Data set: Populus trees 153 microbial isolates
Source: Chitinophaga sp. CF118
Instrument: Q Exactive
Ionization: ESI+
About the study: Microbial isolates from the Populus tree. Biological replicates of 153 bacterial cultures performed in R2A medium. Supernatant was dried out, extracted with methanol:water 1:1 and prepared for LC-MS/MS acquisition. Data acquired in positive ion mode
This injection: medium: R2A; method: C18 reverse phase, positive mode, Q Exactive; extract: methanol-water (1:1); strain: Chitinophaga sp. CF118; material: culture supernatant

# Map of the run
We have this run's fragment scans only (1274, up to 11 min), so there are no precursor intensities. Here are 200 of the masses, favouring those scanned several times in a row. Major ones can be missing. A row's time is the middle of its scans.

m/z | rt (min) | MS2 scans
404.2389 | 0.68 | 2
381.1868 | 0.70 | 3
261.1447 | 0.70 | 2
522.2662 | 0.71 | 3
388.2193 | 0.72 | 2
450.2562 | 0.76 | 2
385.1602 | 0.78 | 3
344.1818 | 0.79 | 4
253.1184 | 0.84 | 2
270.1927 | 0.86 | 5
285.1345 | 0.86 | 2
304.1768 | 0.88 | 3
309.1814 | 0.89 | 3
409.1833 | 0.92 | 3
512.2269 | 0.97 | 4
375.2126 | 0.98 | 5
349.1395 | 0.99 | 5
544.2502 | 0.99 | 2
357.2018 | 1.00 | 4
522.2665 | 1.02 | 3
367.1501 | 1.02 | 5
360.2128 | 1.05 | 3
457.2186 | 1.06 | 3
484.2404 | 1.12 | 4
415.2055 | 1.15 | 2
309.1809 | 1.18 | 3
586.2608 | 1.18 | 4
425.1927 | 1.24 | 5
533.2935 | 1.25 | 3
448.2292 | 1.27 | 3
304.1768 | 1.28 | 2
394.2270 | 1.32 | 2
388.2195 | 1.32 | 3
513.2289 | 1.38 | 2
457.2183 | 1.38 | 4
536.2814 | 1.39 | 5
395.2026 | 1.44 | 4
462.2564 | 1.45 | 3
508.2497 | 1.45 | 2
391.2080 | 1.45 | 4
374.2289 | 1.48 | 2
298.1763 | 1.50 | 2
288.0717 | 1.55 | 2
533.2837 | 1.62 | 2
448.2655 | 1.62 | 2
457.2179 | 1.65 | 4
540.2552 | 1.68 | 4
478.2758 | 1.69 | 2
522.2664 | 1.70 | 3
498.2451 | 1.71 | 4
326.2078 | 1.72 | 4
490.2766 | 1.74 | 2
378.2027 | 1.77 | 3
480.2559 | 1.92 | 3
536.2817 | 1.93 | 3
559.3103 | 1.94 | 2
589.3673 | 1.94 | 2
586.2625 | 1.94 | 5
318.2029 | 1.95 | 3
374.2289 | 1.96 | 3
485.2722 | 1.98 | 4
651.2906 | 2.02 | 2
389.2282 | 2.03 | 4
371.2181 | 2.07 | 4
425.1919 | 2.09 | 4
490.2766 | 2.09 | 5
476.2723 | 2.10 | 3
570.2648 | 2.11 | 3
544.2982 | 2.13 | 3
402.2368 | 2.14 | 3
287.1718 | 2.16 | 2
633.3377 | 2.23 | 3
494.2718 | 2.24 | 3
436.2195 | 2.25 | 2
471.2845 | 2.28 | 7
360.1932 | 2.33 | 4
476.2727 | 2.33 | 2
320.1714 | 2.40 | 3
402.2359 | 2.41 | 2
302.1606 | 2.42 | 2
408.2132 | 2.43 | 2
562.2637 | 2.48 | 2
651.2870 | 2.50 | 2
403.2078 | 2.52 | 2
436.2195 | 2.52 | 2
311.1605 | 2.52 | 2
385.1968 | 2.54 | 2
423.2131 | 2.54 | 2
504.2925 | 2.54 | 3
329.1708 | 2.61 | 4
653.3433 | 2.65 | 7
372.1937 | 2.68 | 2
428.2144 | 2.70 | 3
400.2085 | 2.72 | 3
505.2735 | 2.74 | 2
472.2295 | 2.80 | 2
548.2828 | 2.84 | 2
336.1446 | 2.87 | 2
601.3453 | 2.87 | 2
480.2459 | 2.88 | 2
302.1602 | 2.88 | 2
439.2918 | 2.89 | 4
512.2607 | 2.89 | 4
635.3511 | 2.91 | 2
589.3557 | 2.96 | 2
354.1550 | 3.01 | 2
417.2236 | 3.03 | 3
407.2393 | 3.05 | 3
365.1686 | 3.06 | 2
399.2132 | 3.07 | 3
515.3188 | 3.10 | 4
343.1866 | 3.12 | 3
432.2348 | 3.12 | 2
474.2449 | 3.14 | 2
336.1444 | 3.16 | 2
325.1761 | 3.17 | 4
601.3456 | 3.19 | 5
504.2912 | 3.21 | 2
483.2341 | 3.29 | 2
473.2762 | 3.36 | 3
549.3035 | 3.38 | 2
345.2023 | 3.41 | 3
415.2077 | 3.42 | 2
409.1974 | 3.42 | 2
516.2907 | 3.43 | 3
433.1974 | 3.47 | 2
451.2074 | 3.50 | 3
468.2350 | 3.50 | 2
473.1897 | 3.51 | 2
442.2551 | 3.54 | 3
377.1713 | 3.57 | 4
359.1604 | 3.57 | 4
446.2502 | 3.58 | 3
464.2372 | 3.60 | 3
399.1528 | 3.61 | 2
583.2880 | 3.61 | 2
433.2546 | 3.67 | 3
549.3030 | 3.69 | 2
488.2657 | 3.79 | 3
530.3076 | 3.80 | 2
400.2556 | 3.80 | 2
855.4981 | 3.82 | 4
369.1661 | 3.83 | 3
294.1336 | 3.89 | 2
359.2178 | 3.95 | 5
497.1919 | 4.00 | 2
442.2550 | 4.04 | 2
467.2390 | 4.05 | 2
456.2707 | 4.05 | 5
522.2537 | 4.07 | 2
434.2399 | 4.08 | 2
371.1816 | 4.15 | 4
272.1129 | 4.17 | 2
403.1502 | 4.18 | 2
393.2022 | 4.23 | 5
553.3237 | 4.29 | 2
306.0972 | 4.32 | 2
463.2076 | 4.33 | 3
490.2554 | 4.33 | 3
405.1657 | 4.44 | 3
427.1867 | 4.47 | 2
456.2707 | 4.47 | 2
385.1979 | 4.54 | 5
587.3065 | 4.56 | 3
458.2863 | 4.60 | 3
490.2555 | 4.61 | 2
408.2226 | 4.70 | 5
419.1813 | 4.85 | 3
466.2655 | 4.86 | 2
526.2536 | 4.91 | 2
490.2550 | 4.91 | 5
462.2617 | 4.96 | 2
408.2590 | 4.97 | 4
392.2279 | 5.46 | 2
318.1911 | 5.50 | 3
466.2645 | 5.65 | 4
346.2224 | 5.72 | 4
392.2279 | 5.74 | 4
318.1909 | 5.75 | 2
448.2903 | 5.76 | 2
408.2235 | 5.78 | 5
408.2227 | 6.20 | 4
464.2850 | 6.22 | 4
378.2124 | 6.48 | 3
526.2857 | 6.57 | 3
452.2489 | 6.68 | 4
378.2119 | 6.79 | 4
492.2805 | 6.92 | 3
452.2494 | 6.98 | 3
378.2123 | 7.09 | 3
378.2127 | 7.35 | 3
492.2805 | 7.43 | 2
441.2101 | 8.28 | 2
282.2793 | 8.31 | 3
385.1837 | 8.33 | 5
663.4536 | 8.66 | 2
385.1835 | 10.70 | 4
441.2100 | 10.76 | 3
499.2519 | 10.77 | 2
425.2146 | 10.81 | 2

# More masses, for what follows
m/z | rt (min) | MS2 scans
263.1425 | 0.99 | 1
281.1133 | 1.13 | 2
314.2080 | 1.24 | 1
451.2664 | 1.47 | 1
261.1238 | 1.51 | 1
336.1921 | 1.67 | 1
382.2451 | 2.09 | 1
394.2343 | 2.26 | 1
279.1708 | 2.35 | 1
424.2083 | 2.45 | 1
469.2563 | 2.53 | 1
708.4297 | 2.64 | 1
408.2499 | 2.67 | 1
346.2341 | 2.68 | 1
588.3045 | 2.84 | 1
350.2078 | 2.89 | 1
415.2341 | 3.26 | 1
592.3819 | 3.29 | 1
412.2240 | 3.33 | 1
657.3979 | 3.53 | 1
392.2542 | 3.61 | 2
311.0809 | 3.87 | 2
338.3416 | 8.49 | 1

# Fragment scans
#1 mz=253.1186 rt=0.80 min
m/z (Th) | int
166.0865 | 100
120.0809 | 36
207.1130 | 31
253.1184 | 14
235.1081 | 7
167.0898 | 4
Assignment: C12H16N2O4, [M+H]+: Ser-phe or an isomer (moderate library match). NC(CO)C(=O)NC(Cc1ccccc1)C(=O)O. Belongs to Organic acids and derivatives > Carboxylic acids and derivatives.
Fragment ions:
  166.0865 C9H12NO2+ loss of C3H5NO2
  207.1130 C11H15N2O2+ loss of CH2O2
  235.1081 C12H15N2O3+ loss of H2O
  253.1184 C12H17N2O4+ precursor

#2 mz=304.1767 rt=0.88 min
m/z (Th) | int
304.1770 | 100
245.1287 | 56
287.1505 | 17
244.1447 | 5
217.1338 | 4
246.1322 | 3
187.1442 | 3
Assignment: [M+H]+ of C15H21N5O2; a weak lead is N=C(N)NCCCC1NC(=O)C(Cc2ccccc2)NC1=O or something close to it. Likely class: Carboxylic acids and derivatives.
Fragment ions:
  187.1442 C9H19N2O2+ loss of C6H3N3
  217.1338 C13H17N2O+ loss of C2H5N3O
  244.1447 C14H18N3O+ loss of CH4N2O
  245.1287 C14H17N2O2+ loss of CH5N3
  287.1505 C15H19N4O2+ loss of NH3
  304.1770 C15H22N5O2+ precursor

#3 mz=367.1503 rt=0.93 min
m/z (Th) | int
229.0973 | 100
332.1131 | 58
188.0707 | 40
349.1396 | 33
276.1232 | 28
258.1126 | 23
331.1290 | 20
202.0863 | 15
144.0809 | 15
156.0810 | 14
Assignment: Likely 1-beta-D-Glucopyranosyl-L-tryptophan, NC(Cc1cn(C2OC(CO)C(O)C(O)C2O)c2ccccc12)C(=O)O or a close isomer (C17H22N2O7, [M+H]+).
Fragment ions:
  144.0809 C10H10N+
  156.0810 C11H10N+
  188.0707 C11H10NO2+ loss of C6H13NO5
  202.0863 C12H12NO2+ loss of C5H11NO5
  229.0973 C13H13N2O2+ loss of C4H10O5
  258.1126 C15H16NO3+ loss of C2H7NO4
  276.1232 C15H18NO4+ loss of C2H5NO3
  331.1290 C17H19N2O5+ loss of 2 H2O
  332.1131 C17H18NO6+ loss of H2O + NH3
  349.1396 C17H21N2O6+ loss of H2O

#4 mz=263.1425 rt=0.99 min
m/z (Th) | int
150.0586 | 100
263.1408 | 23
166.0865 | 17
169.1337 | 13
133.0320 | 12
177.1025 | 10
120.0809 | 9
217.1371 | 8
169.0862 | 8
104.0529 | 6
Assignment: [M+H]+ of C11H22N2O3S; a weak lead is H-Ile-Met-OH, CCC(C)C(N)C(=O)NC(CCSC)C(=O)O or something close to it. Likely class: Carboxylic acids and derivatives.
Fragment ions:
  104.0529 C4H10NS+ loss of C7H13NO3
  133.0320 C5H9O2S+ loss of C6H14N2O
  150.0586 C5H12NO2S+ loss of C6H11NO
  166.0865 C9H12NO2+
  169.0862 C9H13O3+
  169.1337 C9H17N2O+ loss of C2H6O2S
  177.1025 C10H13N2O+
  217.1371 C10H21N2OS+ loss of CH2O2
  263.1408 C11H23N2O3S+ precursor

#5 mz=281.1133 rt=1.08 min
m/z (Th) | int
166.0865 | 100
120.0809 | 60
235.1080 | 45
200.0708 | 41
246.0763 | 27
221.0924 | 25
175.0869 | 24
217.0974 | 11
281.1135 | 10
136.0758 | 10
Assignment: [M+H]+ of Asp-Phe (C13H16N2O5); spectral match. NC(CC(=O)O)C(=O)NC(Cc1ccccc1)C(=O)O. (Carboxylic acids and derivatives).
Fragment ions:
  166.0865 C9H12NO2+ from *NC(Cc1ccccc1)C(=O)O
  175.0869 C10H11N2O+ loss of C3H6O4
  200.0708 C12H10NO2+
  217.0974 C12H13N2O2+ loss of CH2O2 + H2O
  221.0924 C11H13N2O3+ from *C(N)C(=O)NC(Cc1ccccc1)C(=O)O
  235.1080 C12H15N2O3+ loss of CH2O2
  246.0763 C13H12NO4+ loss of H2O + NH3
  281.1135 C13H17N2O5+ precursor

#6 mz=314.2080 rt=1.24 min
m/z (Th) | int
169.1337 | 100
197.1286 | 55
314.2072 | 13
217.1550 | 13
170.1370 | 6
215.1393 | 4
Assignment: Likely Pro-Val-Val, CC(C)C(NC(=O)C(NC(=O)C1CCCN1)C(C)C)C(=O)O or a close isomer (C15H27N3O4, [M+H]+). Likely class: Polypeptides.
Fragment ions:
  169.1337 C9H17N2O+ loss of C6H11NO3
  197.1286 C10H17N2O2+ loss of C5H11NO2
  215.1393 C10H19N2O3+ loss of C5H9NO
  217.1550 C10H21N2O3+ loss of C5H7NO
  314.2072 C15H28N3O4+ precursor

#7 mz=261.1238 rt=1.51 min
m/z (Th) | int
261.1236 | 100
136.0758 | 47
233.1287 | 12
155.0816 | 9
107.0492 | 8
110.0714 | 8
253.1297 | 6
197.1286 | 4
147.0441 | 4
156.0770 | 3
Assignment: Likely cyclo(tyrosyl-prolyl), O=C1NC(Cc2ccc(O)cc2)C(=O)N2CCCC12 or a close isomer (C14H16N2O3, [M+H]+). Likely class: Carboxylic acids and derivatives.
Fragment ions:
  107.0492 C7H7O+ loss of C7H10N2O2
  136.0758 C8H10NO+ loss of C6H7NO2
  147.0441 C9H7O2+ loss of C5H10N2O
  155.0816 C7H11N2O2+ loss of C7H6O
  233.1287 C13H17N2O2+ loss of CO
  261.1236 C14H17N2O3+ precursor

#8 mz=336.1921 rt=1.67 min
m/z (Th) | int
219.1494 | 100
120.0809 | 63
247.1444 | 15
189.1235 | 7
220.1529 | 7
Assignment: [M+H]+ of C17H25N3O4; a weak lead is Phe-Val-Ala, CC(NC(=O)C(NC(=O)C(N)Cc1ccccc1)C(C)C)C(=O)O or something close to it.
Fragment ions:
  189.1235 C8H17N2O3+ loss of C9H9NO
  219.1494 C13H19N2O+ loss of C4H7NO3
  247.1444 C14H19N2O2+ loss of C3H7NO2
Chance of each structure for C17H25N3O4 [M+H]+:
  Phe-Val-Ala, CC(NC(=O)C(NC(=O)C(N)Cc1ccccc1)C(C)C)C(=O)O: 0.38
  other: 0.62

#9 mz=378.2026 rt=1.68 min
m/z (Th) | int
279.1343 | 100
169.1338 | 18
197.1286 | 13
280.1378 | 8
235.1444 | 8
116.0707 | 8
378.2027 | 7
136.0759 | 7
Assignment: [M+H]+ of C19H27N3O5; a weak lead is Val-Pro-Tyr, CC(C)C(N)C(=O)N1CCCC1C(=O)NC(Cc1ccc(O)cc1)C(=O)O or something close to it.
Fragment ions:
  116.0707 C5H10NO2+
  136.0759 C8H10NO+
  169.1338 C9H17N2O+
  197.1286 C10H17N2O2+ loss of C9H11NO3
  235.1444 C13H19N2O2+ loss of C6H9NO3
  279.1343 C14H19N2O4+ loss of C5H9NO
  378.2027 C19H28N3O5+ precursor

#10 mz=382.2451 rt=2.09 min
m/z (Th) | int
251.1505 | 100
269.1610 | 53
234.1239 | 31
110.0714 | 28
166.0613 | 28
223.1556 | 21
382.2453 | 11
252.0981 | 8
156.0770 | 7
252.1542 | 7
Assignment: [M+H]+ of C18H31N5O4; a weak lead is CCC(C)C(N)C(=O)NC(Cc1cnc[nH]1)C(=O)NC(CC(C)C)C(=O)O or something close to it. Likely class: Polypeptides.
Fragment ions:
  110.0714 C5H8N3+
  156.0770 C6H10N3O2+
  166.0613 C7H8N3O2+
  223.1556 C11H19N4O+ loss of C7H13NO3
  234.1239 C12H16N3O2+ loss of C6H16N2O2
  251.1505 C12H19N4O2+ loss of C6H13NO2
  252.0981 C11H14N3O4+ loss of C7H18N2
  269.1610 C12H21N4O3+ loss of C6H11NO
  382.2453 C18H32N5O4+ precursor

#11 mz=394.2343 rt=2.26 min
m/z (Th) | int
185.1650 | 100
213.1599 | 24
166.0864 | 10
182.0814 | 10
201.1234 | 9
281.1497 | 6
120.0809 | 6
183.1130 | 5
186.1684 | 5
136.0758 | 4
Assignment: [M+H]+ of C20H31N3O5; a weak lead is Val-Leu-Tyr, CC(C)CC(NC(=O)C(N)C(C)C)C(=O)NC(Cc1ccc(O)cc1)C(=O)O or something close to it.
Fragment ions:
  136.0758 C8H10NO+
  166.0864 C9H12NO2+
  182.0814 C9H12NO3+
  183.1130 C9H15N2O2+
  185.1650 C10H21N2O+
  201.1234 C9H17N2O3+ loss of C11H15NO2
  213.1599 C11H21N2O2+ loss of C9H11NO3
  281.1497 C14H21N2O4+ loss of C6H11NO

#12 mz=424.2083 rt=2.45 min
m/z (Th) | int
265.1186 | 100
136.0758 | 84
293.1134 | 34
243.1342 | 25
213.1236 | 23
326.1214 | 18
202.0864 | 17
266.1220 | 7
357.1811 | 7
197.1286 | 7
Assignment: [M+H]+ of C20H29N3O7; a weak lead is Tyr-Leu-Glu, CC(C)CC(NC(=O)C(N)Cc1ccc(O)cc1)C(=O)NC(CCC(=O)O)C(=O)O or something close to it.
Fragment ions:
  136.0758 C8H10NO+
  197.1286 C10H17N2O2+
  202.0864 C12H12NO2+
  213.1236 C10H17N2O3+
  243.1342 C11H19N2O4+ loss of C9H11NO3
  265.1186 C13H17N2O4+ loss of C7H13NO3
  293.1134 C14H17N2O5+ loss of C6H13NO2

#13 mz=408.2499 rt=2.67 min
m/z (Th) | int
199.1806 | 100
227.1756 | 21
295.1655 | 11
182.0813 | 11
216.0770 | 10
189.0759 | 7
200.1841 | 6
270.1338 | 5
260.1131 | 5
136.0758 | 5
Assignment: [M+H]+ of C21H33N3O5; a weak lead is Ile-Leu-Tyr, CCC(C)C(N)C(=O)NC(CC(C)C)C(=O)NC(Cc1ccc(O)cc1)C(=O)O or something close to it. Likely class: Polypeptides.
Fragment ions:
  136.0758 C8H10NO+
  182.0813 C9H12NO3+
  189.0759 C8H13O5+
  199.1806 C11H23N2O+
  216.0770 C11H10N3O2+
  227.1756 C12H23N2O2+ loss of C9H11NO3
  270.1338 C13H20NO5+ loss of C8H14N2
  295.1655 C15H23N2O4+ loss of C6H11NO

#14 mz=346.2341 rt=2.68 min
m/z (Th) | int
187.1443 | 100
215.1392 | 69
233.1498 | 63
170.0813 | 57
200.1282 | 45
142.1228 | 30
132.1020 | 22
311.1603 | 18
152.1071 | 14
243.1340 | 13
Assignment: [M+H]+ of C16H31N3O5; a weak lead is Thr-Leu-Ile, CCC(C)C(NC(=O)C(CC(C)C)NC(=O)C(N)C(C)O)C(=O)O or something close to it.
Fragment ions:
  132.1020 C6H14NO2+
  142.1228 C8H16NO+
  152.1071 C9H14NO+ loss of C7H18N2O4
  170.0813 C8H12NO3+ loss of C8H20N2O2
  187.1443 C9H19N2O2+ loss of C7H13NO3
  200.1282 C10H18NO3+ loss of C6H14N2O2
  215.1392 C10H19N2O3+ loss of C6H13NO2
  233.1498 C10H21N2O4+ loss of C6H11NO
  243.1340 C11H19N2O4+ loss of C5H13NO

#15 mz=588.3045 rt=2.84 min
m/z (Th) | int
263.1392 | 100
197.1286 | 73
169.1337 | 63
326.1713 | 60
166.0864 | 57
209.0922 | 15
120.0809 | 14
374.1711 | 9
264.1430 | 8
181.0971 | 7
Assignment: Likely CC(C)C(NC(=O)C1CCCN1)C(=O)NC(CCC(=O)O)C(=O)N1CCCC1C(=O)NC(Cc1ccccc1)C(=O)O or a close isomer (C29H41N5O8, [M+H]+). Likely class: Polypeptides.
Fragment ions:
  166.0864 C9H12NO2+
  169.1337 C9H17N2O+
  181.0971 C9H13N2O2+
  197.1286 C10H17N2O2+
  209.0922 C10H13N2O3+
  263.1392 C14H19N2O3+
  326.1713 C15H24N3O5+
  374.1711 C19H24N3O5+

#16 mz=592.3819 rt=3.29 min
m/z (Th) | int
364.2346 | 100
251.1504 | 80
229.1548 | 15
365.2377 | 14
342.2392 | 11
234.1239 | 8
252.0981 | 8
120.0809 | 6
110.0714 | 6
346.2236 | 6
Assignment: [M+H]+ of C29H49N7O6; a weak lead is CCC(C)C(NC(=O)C1CCCN1C(=O)C(Cc1cnc[nH]1)NC(=O)C(CC(C)C)NC(=O)C(N)CC(C)C)C(=O)O or something close to it.
Fragment ions:
  110.0714 C5H8N3+
  229.1548 C11H21N2O3+
  234.1239 C12H16N3O2+
  251.1504 C12H19N4O2+
  252.0981 C11H14N3O4+
  364.2346 C18H30N5O3+

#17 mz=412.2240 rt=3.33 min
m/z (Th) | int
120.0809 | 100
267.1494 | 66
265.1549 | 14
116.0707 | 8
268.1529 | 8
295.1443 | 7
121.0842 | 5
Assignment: Likely Phe-Phe-Val, CC(C)C(NC(=O)C(Cc1ccccc1)NC(=O)C(N)Cc1ccccc1)C(=O)O or a close isomer (C23H29N3O4, [M+H]+).
Fragment ions:
  116.0707 C5H10NO2+
  265.1549 C14H21N2O3+ loss of C9H9NO
  267.1494 C17H19N2O+ loss of C6H11NO3
  295.1443 C18H19N2O2+ loss of C5H11NO2

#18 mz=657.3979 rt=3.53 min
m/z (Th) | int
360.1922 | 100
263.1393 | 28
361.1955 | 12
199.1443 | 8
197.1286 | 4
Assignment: Likely CC(C)C(N)C(=O)NC(C(=O)NC(C(=O)N1CCCC1C(=O)N1CCCC1C(=O)NC(Cc1ccccc1)C(=O)O)C(C)C)C(C)C or a close isomer (C34H52N6O7, [M+H]+). Likely class: Polypeptides.
Fragment ions:
  197.1286 C10H17N2O2+
  199.1443 C10H19N2O2+
  263.1393 C14H19N2O3+
  360.1922 C19H26N3O4+

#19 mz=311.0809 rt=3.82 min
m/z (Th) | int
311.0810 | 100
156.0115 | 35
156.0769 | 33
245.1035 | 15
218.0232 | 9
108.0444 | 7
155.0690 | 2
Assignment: [M+H]+ of Sulfadimethoxine (C12H14N4O4S); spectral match. c1cc(S(=O)(=O)Nc2cc(OC)nc(OC)n2)ccc1N.
Fragment ions:
  108.0444 C6H6NO+
  156.0115 C6H6NO2S+ from *S(=O)(=O)c1ccc(N)cc1
  156.0769 C6H10N3O2+ from *Nc1cc(OC)nc(OC)n1
  218.0232 C6H8N3O4S+ from *S(=O)(=O)Nc1cc(OC)nc(OC)n1
  245.1035 C12H13N4O2+ loss of H2O2S
  311.0810 C12H15N4O4S+ precursor

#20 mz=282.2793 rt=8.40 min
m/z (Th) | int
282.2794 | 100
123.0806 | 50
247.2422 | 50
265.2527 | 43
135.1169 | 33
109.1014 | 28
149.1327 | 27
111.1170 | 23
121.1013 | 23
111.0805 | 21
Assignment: A weak lead: FA 18:1 amide, C18H35NO, [M+H]+.
Fragment ions:
  109.1014 C8H13+ loss of C10H23NO
  111.0805 C7H11O+ loss of C11H25N
  111.1170 C8H15+ loss of C10H21NO
  121.1013 C9H13+
  123.0806 C8H11O+
  135.1169 C10H15+
  149.1327 C11H17+
  247.2422 C18H31+ loss of H2O + NH3
  265.2527 C18H33O+ loss of NH3
  282.2794 C18H36NO+ precursor

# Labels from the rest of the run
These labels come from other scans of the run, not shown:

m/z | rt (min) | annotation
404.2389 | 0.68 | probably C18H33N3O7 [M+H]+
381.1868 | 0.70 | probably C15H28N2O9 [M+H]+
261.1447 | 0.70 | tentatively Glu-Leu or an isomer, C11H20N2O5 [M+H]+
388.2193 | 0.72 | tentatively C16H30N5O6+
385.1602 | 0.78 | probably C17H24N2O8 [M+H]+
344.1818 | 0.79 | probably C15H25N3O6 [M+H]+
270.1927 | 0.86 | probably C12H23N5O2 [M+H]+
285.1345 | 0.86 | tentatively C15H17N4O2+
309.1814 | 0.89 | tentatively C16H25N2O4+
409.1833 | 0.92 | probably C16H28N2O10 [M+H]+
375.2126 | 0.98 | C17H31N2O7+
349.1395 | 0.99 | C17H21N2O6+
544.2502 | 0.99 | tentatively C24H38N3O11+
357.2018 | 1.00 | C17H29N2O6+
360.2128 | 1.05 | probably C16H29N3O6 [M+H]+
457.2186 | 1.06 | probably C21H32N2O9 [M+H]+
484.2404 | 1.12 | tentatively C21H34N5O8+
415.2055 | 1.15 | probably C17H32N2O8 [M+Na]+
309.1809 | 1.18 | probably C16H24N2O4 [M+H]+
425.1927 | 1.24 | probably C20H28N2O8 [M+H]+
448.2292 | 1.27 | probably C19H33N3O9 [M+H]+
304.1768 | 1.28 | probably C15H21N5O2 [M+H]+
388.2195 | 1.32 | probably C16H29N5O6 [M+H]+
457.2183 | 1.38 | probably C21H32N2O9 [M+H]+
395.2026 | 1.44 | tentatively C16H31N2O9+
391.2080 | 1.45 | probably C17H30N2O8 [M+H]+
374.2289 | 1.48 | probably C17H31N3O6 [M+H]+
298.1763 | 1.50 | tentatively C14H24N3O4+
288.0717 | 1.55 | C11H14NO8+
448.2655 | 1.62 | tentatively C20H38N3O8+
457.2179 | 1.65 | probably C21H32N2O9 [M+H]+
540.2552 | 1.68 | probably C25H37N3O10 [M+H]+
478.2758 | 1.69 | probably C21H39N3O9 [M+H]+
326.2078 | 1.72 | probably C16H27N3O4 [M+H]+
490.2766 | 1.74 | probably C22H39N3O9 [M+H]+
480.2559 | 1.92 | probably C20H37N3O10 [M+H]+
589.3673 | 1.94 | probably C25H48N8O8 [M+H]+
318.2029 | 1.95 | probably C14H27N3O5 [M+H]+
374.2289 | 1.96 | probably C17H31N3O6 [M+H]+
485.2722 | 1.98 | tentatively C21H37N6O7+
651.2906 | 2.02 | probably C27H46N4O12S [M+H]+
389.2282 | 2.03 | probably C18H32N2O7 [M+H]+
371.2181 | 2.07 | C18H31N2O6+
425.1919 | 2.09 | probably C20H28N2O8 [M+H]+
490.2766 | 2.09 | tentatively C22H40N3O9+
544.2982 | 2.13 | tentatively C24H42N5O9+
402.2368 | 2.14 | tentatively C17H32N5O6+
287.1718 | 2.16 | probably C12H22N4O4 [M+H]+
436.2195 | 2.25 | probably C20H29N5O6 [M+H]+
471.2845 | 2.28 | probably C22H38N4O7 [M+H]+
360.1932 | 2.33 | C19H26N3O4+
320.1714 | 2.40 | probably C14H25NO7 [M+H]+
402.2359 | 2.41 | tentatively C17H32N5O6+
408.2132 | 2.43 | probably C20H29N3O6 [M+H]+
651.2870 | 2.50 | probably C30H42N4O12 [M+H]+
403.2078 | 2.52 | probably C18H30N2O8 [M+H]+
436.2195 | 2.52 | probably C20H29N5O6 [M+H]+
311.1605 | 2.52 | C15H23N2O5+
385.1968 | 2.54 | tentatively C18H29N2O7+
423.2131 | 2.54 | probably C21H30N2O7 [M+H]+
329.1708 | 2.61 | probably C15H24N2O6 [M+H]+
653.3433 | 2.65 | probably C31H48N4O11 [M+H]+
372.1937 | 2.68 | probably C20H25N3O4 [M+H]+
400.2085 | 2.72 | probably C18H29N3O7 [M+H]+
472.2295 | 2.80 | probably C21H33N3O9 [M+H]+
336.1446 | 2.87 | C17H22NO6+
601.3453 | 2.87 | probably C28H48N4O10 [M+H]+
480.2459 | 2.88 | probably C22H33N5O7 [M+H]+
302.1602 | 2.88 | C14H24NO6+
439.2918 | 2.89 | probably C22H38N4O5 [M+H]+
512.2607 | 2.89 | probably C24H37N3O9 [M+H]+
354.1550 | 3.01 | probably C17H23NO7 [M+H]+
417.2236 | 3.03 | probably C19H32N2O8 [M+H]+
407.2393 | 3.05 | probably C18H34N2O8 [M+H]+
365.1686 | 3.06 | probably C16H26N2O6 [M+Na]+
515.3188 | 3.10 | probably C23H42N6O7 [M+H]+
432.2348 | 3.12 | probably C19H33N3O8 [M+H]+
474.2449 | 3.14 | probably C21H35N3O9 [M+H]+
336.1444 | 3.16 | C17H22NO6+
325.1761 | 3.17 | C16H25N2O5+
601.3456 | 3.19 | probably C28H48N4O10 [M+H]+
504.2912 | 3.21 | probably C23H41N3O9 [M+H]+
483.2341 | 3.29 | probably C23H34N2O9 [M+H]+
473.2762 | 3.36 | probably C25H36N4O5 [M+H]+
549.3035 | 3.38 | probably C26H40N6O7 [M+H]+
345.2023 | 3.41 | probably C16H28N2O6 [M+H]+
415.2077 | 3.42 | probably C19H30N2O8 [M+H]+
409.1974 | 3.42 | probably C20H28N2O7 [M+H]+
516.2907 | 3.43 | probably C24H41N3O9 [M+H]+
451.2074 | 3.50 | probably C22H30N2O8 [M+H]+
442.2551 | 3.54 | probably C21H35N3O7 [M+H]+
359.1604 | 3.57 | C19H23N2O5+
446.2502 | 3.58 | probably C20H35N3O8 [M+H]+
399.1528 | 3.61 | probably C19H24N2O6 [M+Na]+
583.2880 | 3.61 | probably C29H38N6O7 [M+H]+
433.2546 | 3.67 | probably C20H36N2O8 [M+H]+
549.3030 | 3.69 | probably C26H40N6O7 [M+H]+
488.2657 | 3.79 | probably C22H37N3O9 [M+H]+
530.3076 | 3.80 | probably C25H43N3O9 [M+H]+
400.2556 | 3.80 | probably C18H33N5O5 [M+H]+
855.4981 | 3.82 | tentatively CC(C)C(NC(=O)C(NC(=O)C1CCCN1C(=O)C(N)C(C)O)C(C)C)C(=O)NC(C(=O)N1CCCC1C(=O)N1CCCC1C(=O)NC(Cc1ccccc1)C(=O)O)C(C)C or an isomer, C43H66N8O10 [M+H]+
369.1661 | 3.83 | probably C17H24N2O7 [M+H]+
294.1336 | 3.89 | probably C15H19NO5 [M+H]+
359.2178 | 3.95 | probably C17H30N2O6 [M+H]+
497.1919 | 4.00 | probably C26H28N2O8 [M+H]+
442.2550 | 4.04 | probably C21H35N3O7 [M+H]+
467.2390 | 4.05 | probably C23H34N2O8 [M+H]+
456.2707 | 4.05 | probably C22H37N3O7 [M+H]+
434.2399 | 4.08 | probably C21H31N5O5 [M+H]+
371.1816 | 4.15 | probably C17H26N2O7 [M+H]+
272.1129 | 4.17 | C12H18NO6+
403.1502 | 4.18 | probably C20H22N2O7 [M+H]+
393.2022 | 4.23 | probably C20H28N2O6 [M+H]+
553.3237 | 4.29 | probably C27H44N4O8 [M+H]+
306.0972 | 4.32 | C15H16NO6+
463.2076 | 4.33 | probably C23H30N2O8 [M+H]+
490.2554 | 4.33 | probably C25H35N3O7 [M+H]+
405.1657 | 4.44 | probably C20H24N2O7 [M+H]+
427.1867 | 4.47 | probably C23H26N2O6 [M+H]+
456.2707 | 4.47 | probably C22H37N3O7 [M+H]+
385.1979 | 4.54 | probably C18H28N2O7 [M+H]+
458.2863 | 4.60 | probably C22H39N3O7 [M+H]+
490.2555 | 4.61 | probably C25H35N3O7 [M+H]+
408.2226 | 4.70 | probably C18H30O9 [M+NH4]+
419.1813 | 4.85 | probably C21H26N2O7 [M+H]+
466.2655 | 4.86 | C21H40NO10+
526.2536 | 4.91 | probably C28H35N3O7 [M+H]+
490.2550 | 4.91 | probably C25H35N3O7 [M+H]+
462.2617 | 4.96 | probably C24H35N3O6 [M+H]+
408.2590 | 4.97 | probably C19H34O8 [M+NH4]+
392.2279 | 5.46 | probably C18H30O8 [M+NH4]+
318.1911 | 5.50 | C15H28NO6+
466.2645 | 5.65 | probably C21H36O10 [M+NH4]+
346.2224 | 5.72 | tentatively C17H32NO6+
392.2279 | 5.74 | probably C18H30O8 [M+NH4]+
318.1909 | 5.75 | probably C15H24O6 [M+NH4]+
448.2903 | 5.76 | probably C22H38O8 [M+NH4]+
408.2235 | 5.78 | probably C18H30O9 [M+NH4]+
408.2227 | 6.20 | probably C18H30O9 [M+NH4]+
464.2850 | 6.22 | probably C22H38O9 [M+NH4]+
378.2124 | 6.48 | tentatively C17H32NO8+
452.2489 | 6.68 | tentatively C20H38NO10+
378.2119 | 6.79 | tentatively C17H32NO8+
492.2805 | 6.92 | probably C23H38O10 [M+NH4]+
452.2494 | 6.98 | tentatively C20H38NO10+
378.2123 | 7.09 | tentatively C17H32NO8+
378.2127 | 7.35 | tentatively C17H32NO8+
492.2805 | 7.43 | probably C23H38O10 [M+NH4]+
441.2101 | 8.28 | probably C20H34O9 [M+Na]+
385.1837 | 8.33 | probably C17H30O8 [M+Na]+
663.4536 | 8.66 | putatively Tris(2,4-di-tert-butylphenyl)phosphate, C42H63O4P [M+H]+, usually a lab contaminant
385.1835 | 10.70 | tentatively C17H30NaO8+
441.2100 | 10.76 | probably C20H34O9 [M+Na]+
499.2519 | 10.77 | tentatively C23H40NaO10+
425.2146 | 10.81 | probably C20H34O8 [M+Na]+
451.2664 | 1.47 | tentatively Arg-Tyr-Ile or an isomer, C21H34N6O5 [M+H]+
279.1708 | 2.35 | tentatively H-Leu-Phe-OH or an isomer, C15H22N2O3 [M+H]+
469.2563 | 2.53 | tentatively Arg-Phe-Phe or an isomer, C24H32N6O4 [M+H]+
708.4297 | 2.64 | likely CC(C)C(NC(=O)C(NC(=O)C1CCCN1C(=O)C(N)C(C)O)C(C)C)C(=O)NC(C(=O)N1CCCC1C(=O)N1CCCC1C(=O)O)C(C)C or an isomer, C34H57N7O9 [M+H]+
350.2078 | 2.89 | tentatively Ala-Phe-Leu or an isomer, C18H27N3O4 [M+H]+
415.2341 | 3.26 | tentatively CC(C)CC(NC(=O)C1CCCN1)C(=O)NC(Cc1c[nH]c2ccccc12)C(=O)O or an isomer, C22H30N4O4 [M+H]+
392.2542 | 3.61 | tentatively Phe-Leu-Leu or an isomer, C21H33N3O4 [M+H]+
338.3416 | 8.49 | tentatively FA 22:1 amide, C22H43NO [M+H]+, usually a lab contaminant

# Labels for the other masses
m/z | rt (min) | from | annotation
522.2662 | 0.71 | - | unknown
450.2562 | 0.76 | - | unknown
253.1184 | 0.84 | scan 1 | tentatively Ser-phe or an isomer, C12H16N2O4 [M+H]+
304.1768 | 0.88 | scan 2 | tentatively N=C(N)NCCCC1NC(=O)C(Cc2ccccc2)NC1=O or an isomer, C15H21N5O2 [M+H]+
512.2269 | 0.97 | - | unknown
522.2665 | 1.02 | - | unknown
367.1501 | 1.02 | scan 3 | likely 1-beta-D-Glucopyranosyl-L-tryptophan or an isomer, C17H22N2O7 [M+H]+
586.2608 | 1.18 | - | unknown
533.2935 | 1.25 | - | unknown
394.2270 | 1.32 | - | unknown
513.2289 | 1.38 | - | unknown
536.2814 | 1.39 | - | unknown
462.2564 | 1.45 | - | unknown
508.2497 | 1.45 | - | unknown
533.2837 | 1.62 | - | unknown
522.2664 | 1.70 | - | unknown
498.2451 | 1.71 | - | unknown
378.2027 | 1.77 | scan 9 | tentatively Val-Pro-Tyr or an isomer, C19H27N3O5 [M+H]+
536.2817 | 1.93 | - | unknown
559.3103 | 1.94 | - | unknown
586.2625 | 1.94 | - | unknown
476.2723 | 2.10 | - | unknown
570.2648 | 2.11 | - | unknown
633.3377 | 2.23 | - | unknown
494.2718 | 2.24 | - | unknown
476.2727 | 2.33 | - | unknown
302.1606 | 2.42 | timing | probably [M+H-H2O]+ of the molecule that gives 320.1714 (C14H25NO7)
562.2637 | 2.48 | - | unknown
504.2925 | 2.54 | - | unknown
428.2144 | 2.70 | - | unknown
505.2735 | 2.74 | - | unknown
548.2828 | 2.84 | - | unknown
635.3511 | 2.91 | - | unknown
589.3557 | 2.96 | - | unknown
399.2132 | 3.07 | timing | probably [M+H-H2O]+ of the molecule that gives 417.2236 (C19H32N2O8)
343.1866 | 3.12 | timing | probably [M+H]+ of the molecule that gives 365.1686 (C16H26N2O6)
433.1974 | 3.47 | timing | probably [M+H-H2O]+ of the molecule that gives 451.2074 (C22H30N2O8)
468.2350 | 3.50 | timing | probably [M+NH4]+ of the molecule that gives 451.2074 (C22H30N2O8)
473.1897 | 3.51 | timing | probably [M+Na]+ of the molecule that gives 451.2074 (C22H30N2O8)
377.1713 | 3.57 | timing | probably [M+H]+ of the molecule that gives 399.1528 (C19H24N2O6)
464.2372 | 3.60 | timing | probably [M+Na]+ of the molecule that gives 442.2551 (C21H35N3O7)
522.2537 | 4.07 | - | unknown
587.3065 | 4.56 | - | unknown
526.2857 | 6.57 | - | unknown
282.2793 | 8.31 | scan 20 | tentatively FA 18:1 amide, C18H35NO [M+H]+, usually a lab contaminant
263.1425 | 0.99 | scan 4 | tentatively H-Ile-Met-OH or an isomer, C11H22N2O3S [M+H]+
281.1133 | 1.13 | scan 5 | putatively Asp-Phe, C13H16N2O5 [M+H]+
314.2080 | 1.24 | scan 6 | likely Pro-Val-Val or an isomer, C15H27N3O4 [M+H]+
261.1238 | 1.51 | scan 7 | likely cyclo(tyrosyl-prolyl) or an isomer, C14H16N2O3 [M+H]+
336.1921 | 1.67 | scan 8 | tentatively Phe-Val-Ala or an isomer, C17H25N3O4 [M+H]+
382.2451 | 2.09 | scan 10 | tentatively CCC(C)C(N)C(=O)NC(Cc1cnc[nH]1)C(=O)NC(CC(C)C)C(=O)O or an isomer, C18H31N5O4 [M+H]+
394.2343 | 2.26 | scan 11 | tentatively Val-Leu-Tyr or an isomer, C20H31N3O5 [M+H]+
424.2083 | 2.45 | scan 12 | tentatively Tyr-Leu-Glu or an isomer, C20H29N3O7 [M+H]+
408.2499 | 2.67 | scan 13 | tentatively Ile-Leu-Tyr or an isomer, C21H33N3O5 [M+H]+
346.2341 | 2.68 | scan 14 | tentatively Thr-Leu-Ile or an isomer, C16H31N3O5 [M+H]+
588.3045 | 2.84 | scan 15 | likely CC(C)C(NC(=O)C1CCCN1)C(=O)NC(CCC(=O)O)C(=O)N1CCCC1C(=O)NC(Cc1ccccc1)C(=O)O or an isomer, C29H41N5O8 [M+H]+
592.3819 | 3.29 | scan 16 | tentatively CCC(C)C(NC(=O)C1CCCN1C(=O)C(Cc1cnc[nH]1)NC(=O)C(CC(C)C)NC(=O)C(N)CC(C)C)C(=O)O or an isomer, C29H49N7O6 [M+H]+
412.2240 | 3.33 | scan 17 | likely Phe-Phe-Val or an isomer, C23H29N3O4 [M+H]+
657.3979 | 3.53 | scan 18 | likely CC(C)C(N)C(=O)NC(C(=O)NC(C(=O)N1CCCC1C(=O)N1CCCC1C(=O)NC(Cc1ccccc1)C(=O)O)C(C)C)C(C)C or an isomer, C34H52N6O7 [M+H]+
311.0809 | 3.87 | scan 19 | putatively Sulfadimethoxine, C12H14N4O4S [M+H]+, often an added standard

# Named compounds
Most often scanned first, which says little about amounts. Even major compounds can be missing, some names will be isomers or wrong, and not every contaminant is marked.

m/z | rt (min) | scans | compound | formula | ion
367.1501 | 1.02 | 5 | likely 1-beta-D-Glucopyranosyl-L-tryptophan or an isomer | C17H22N2O7 | [M+H]+
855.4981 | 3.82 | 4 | tentatively CC(C)C(NC(=O)C(NC(=O)C1CCCN1C(=O)C(N)C(C)O)C(C)C)C(=O)NC(C(=O)N1CCCC1C(=O)N1CCCC1C(=O)NC(Cc1ccccc1)C(=O)O)C(C)C or an isomer | C43H66N8O10 | [M+H]+
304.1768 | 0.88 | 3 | tentatively N=C(N)NCCCC1NC(=O)C(Cc2ccccc2)NC1=O or an isomer | C15H21N5O2 | [M+H]+
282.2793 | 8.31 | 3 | tentatively FA 18:1 amide, usually a lab contaminant | C18H35NO | [M+H]+
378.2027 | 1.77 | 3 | tentatively Val-Pro-Tyr or an isomer | C19H27N3O5 | [M+H]+
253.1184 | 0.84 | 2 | tentatively Ser-phe or an isomer | C12H16N2O4 | [M+H]+
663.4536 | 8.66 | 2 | putatively Tris(2,4-di-tert-butylphenyl)phosphate, usually a lab contaminant | C42H63O4P | [M+H]+
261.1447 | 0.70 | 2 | tentatively Glu-Leu or an isomer | C11H20N2O5 | [M+H]+
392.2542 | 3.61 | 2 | tentatively Phe-Leu-Leu or an isomer | C21H33N3O4 | [M+H]+
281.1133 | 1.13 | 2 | putatively Asp-Phe | C13H16N2O5 | [M+H]+
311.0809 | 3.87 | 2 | putatively Sulfadimethoxine, often an added standard | C12H14N4O4S | [M+H]+
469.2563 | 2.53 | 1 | tentatively Arg-Phe-Phe or an isomer | C24H32N6O4 | [M+H]+
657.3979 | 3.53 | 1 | likely CC(C)C(N)C(=O)NC(C(=O)NC(C(=O)N1CCCC1C(=O)N1CCCC1C(=O)NC(Cc1ccccc1)C(=O)O)C(C)C)C(C)C or an isomer | C34H52N6O7 | [M+H]+
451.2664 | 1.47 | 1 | tentatively Arg-Tyr-Ile or an isomer | C21H34N6O5 | [M+H]+
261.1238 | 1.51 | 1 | likely cyclo(tyrosyl-prolyl) or an isomer | C14H16N2O3 | [M+H]+
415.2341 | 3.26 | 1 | tentatively CC(C)CC(NC(=O)C1CCCN1)C(=O)NC(Cc1c[nH]c2ccccc12)C(=O)O or an isomer | C22H30N4O4 | [M+H]+
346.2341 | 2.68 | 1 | tentatively Thr-Leu-Ile or an isomer | C16H31N3O5 | [M+H]+
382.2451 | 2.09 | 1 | tentatively CCC(C)C(N)C(=O)NC(Cc1cnc[nH]1)C(=O)NC(CC(C)C)C(=O)O or an isomer | C18H31N5O4 | [M+H]+
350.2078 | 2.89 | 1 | tentatively Ala-Phe-Leu or an isomer | C18H27N3O4 | [M+H]+
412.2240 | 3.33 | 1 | likely Phe-Phe-Val or an isomer | C23H29N3O4 | [M+H]+
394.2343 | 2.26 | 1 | tentatively Val-Leu-Tyr or an isomer | C20H31N3O5 | [M+H]+
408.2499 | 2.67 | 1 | tentatively Ile-Leu-Tyr or an isomer | C21H33N3O5 | [M+H]+
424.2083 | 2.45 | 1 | tentatively Tyr-Leu-Glu or an isomer | C20H29N3O7 | [M+H]+
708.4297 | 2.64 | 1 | likely CC(C)C(NC(=O)C(NC(=O)C1CCCN1C(=O)C(N)C(C)O)C(C)C)C(=O)NC(C(=O)N1CCCC1C(=O)N1CCCC1C(=O)O)C(C)C or an isomer | C34H57N7O9 | [M+H]+
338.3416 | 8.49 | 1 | tentatively FA 22:1 amide, usually a lab contaminant | C22H43NO | [M+H]+
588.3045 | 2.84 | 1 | likely CC(C)C(NC(=O)C1CCCN1)C(=O)NC(CCC(=O)O)C(=O)N1CCCC1C(=O)NC(Cc1ccccc1)C(=O)O or an isomer | C29H41N5O8 | [M+H]+
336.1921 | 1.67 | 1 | tentatively Phe-Val-Ala or an isomer | C17H25N3O4 | [M+H]+
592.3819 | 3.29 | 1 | tentatively CCC(C)C(NC(=O)C1CCCN1C(=O)C(Cc1cnc[nH]1)NC(=O)C(CC(C)C)NC(=O)C(N)CC(C)C)C(=O)O or an isomer | C29H49N7O6 | [M+H]+
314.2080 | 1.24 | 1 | likely Pro-Val-Val or an isomer | C15H27N3O4 | [M+H]+
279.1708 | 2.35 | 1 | tentatively H-Leu-Phe-OH or an isomer | C15H22N2O3 | [M+H]+
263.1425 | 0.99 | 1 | tentatively H-Ile-Met-OH or an isomer | C11H22N2O3S | [M+H]+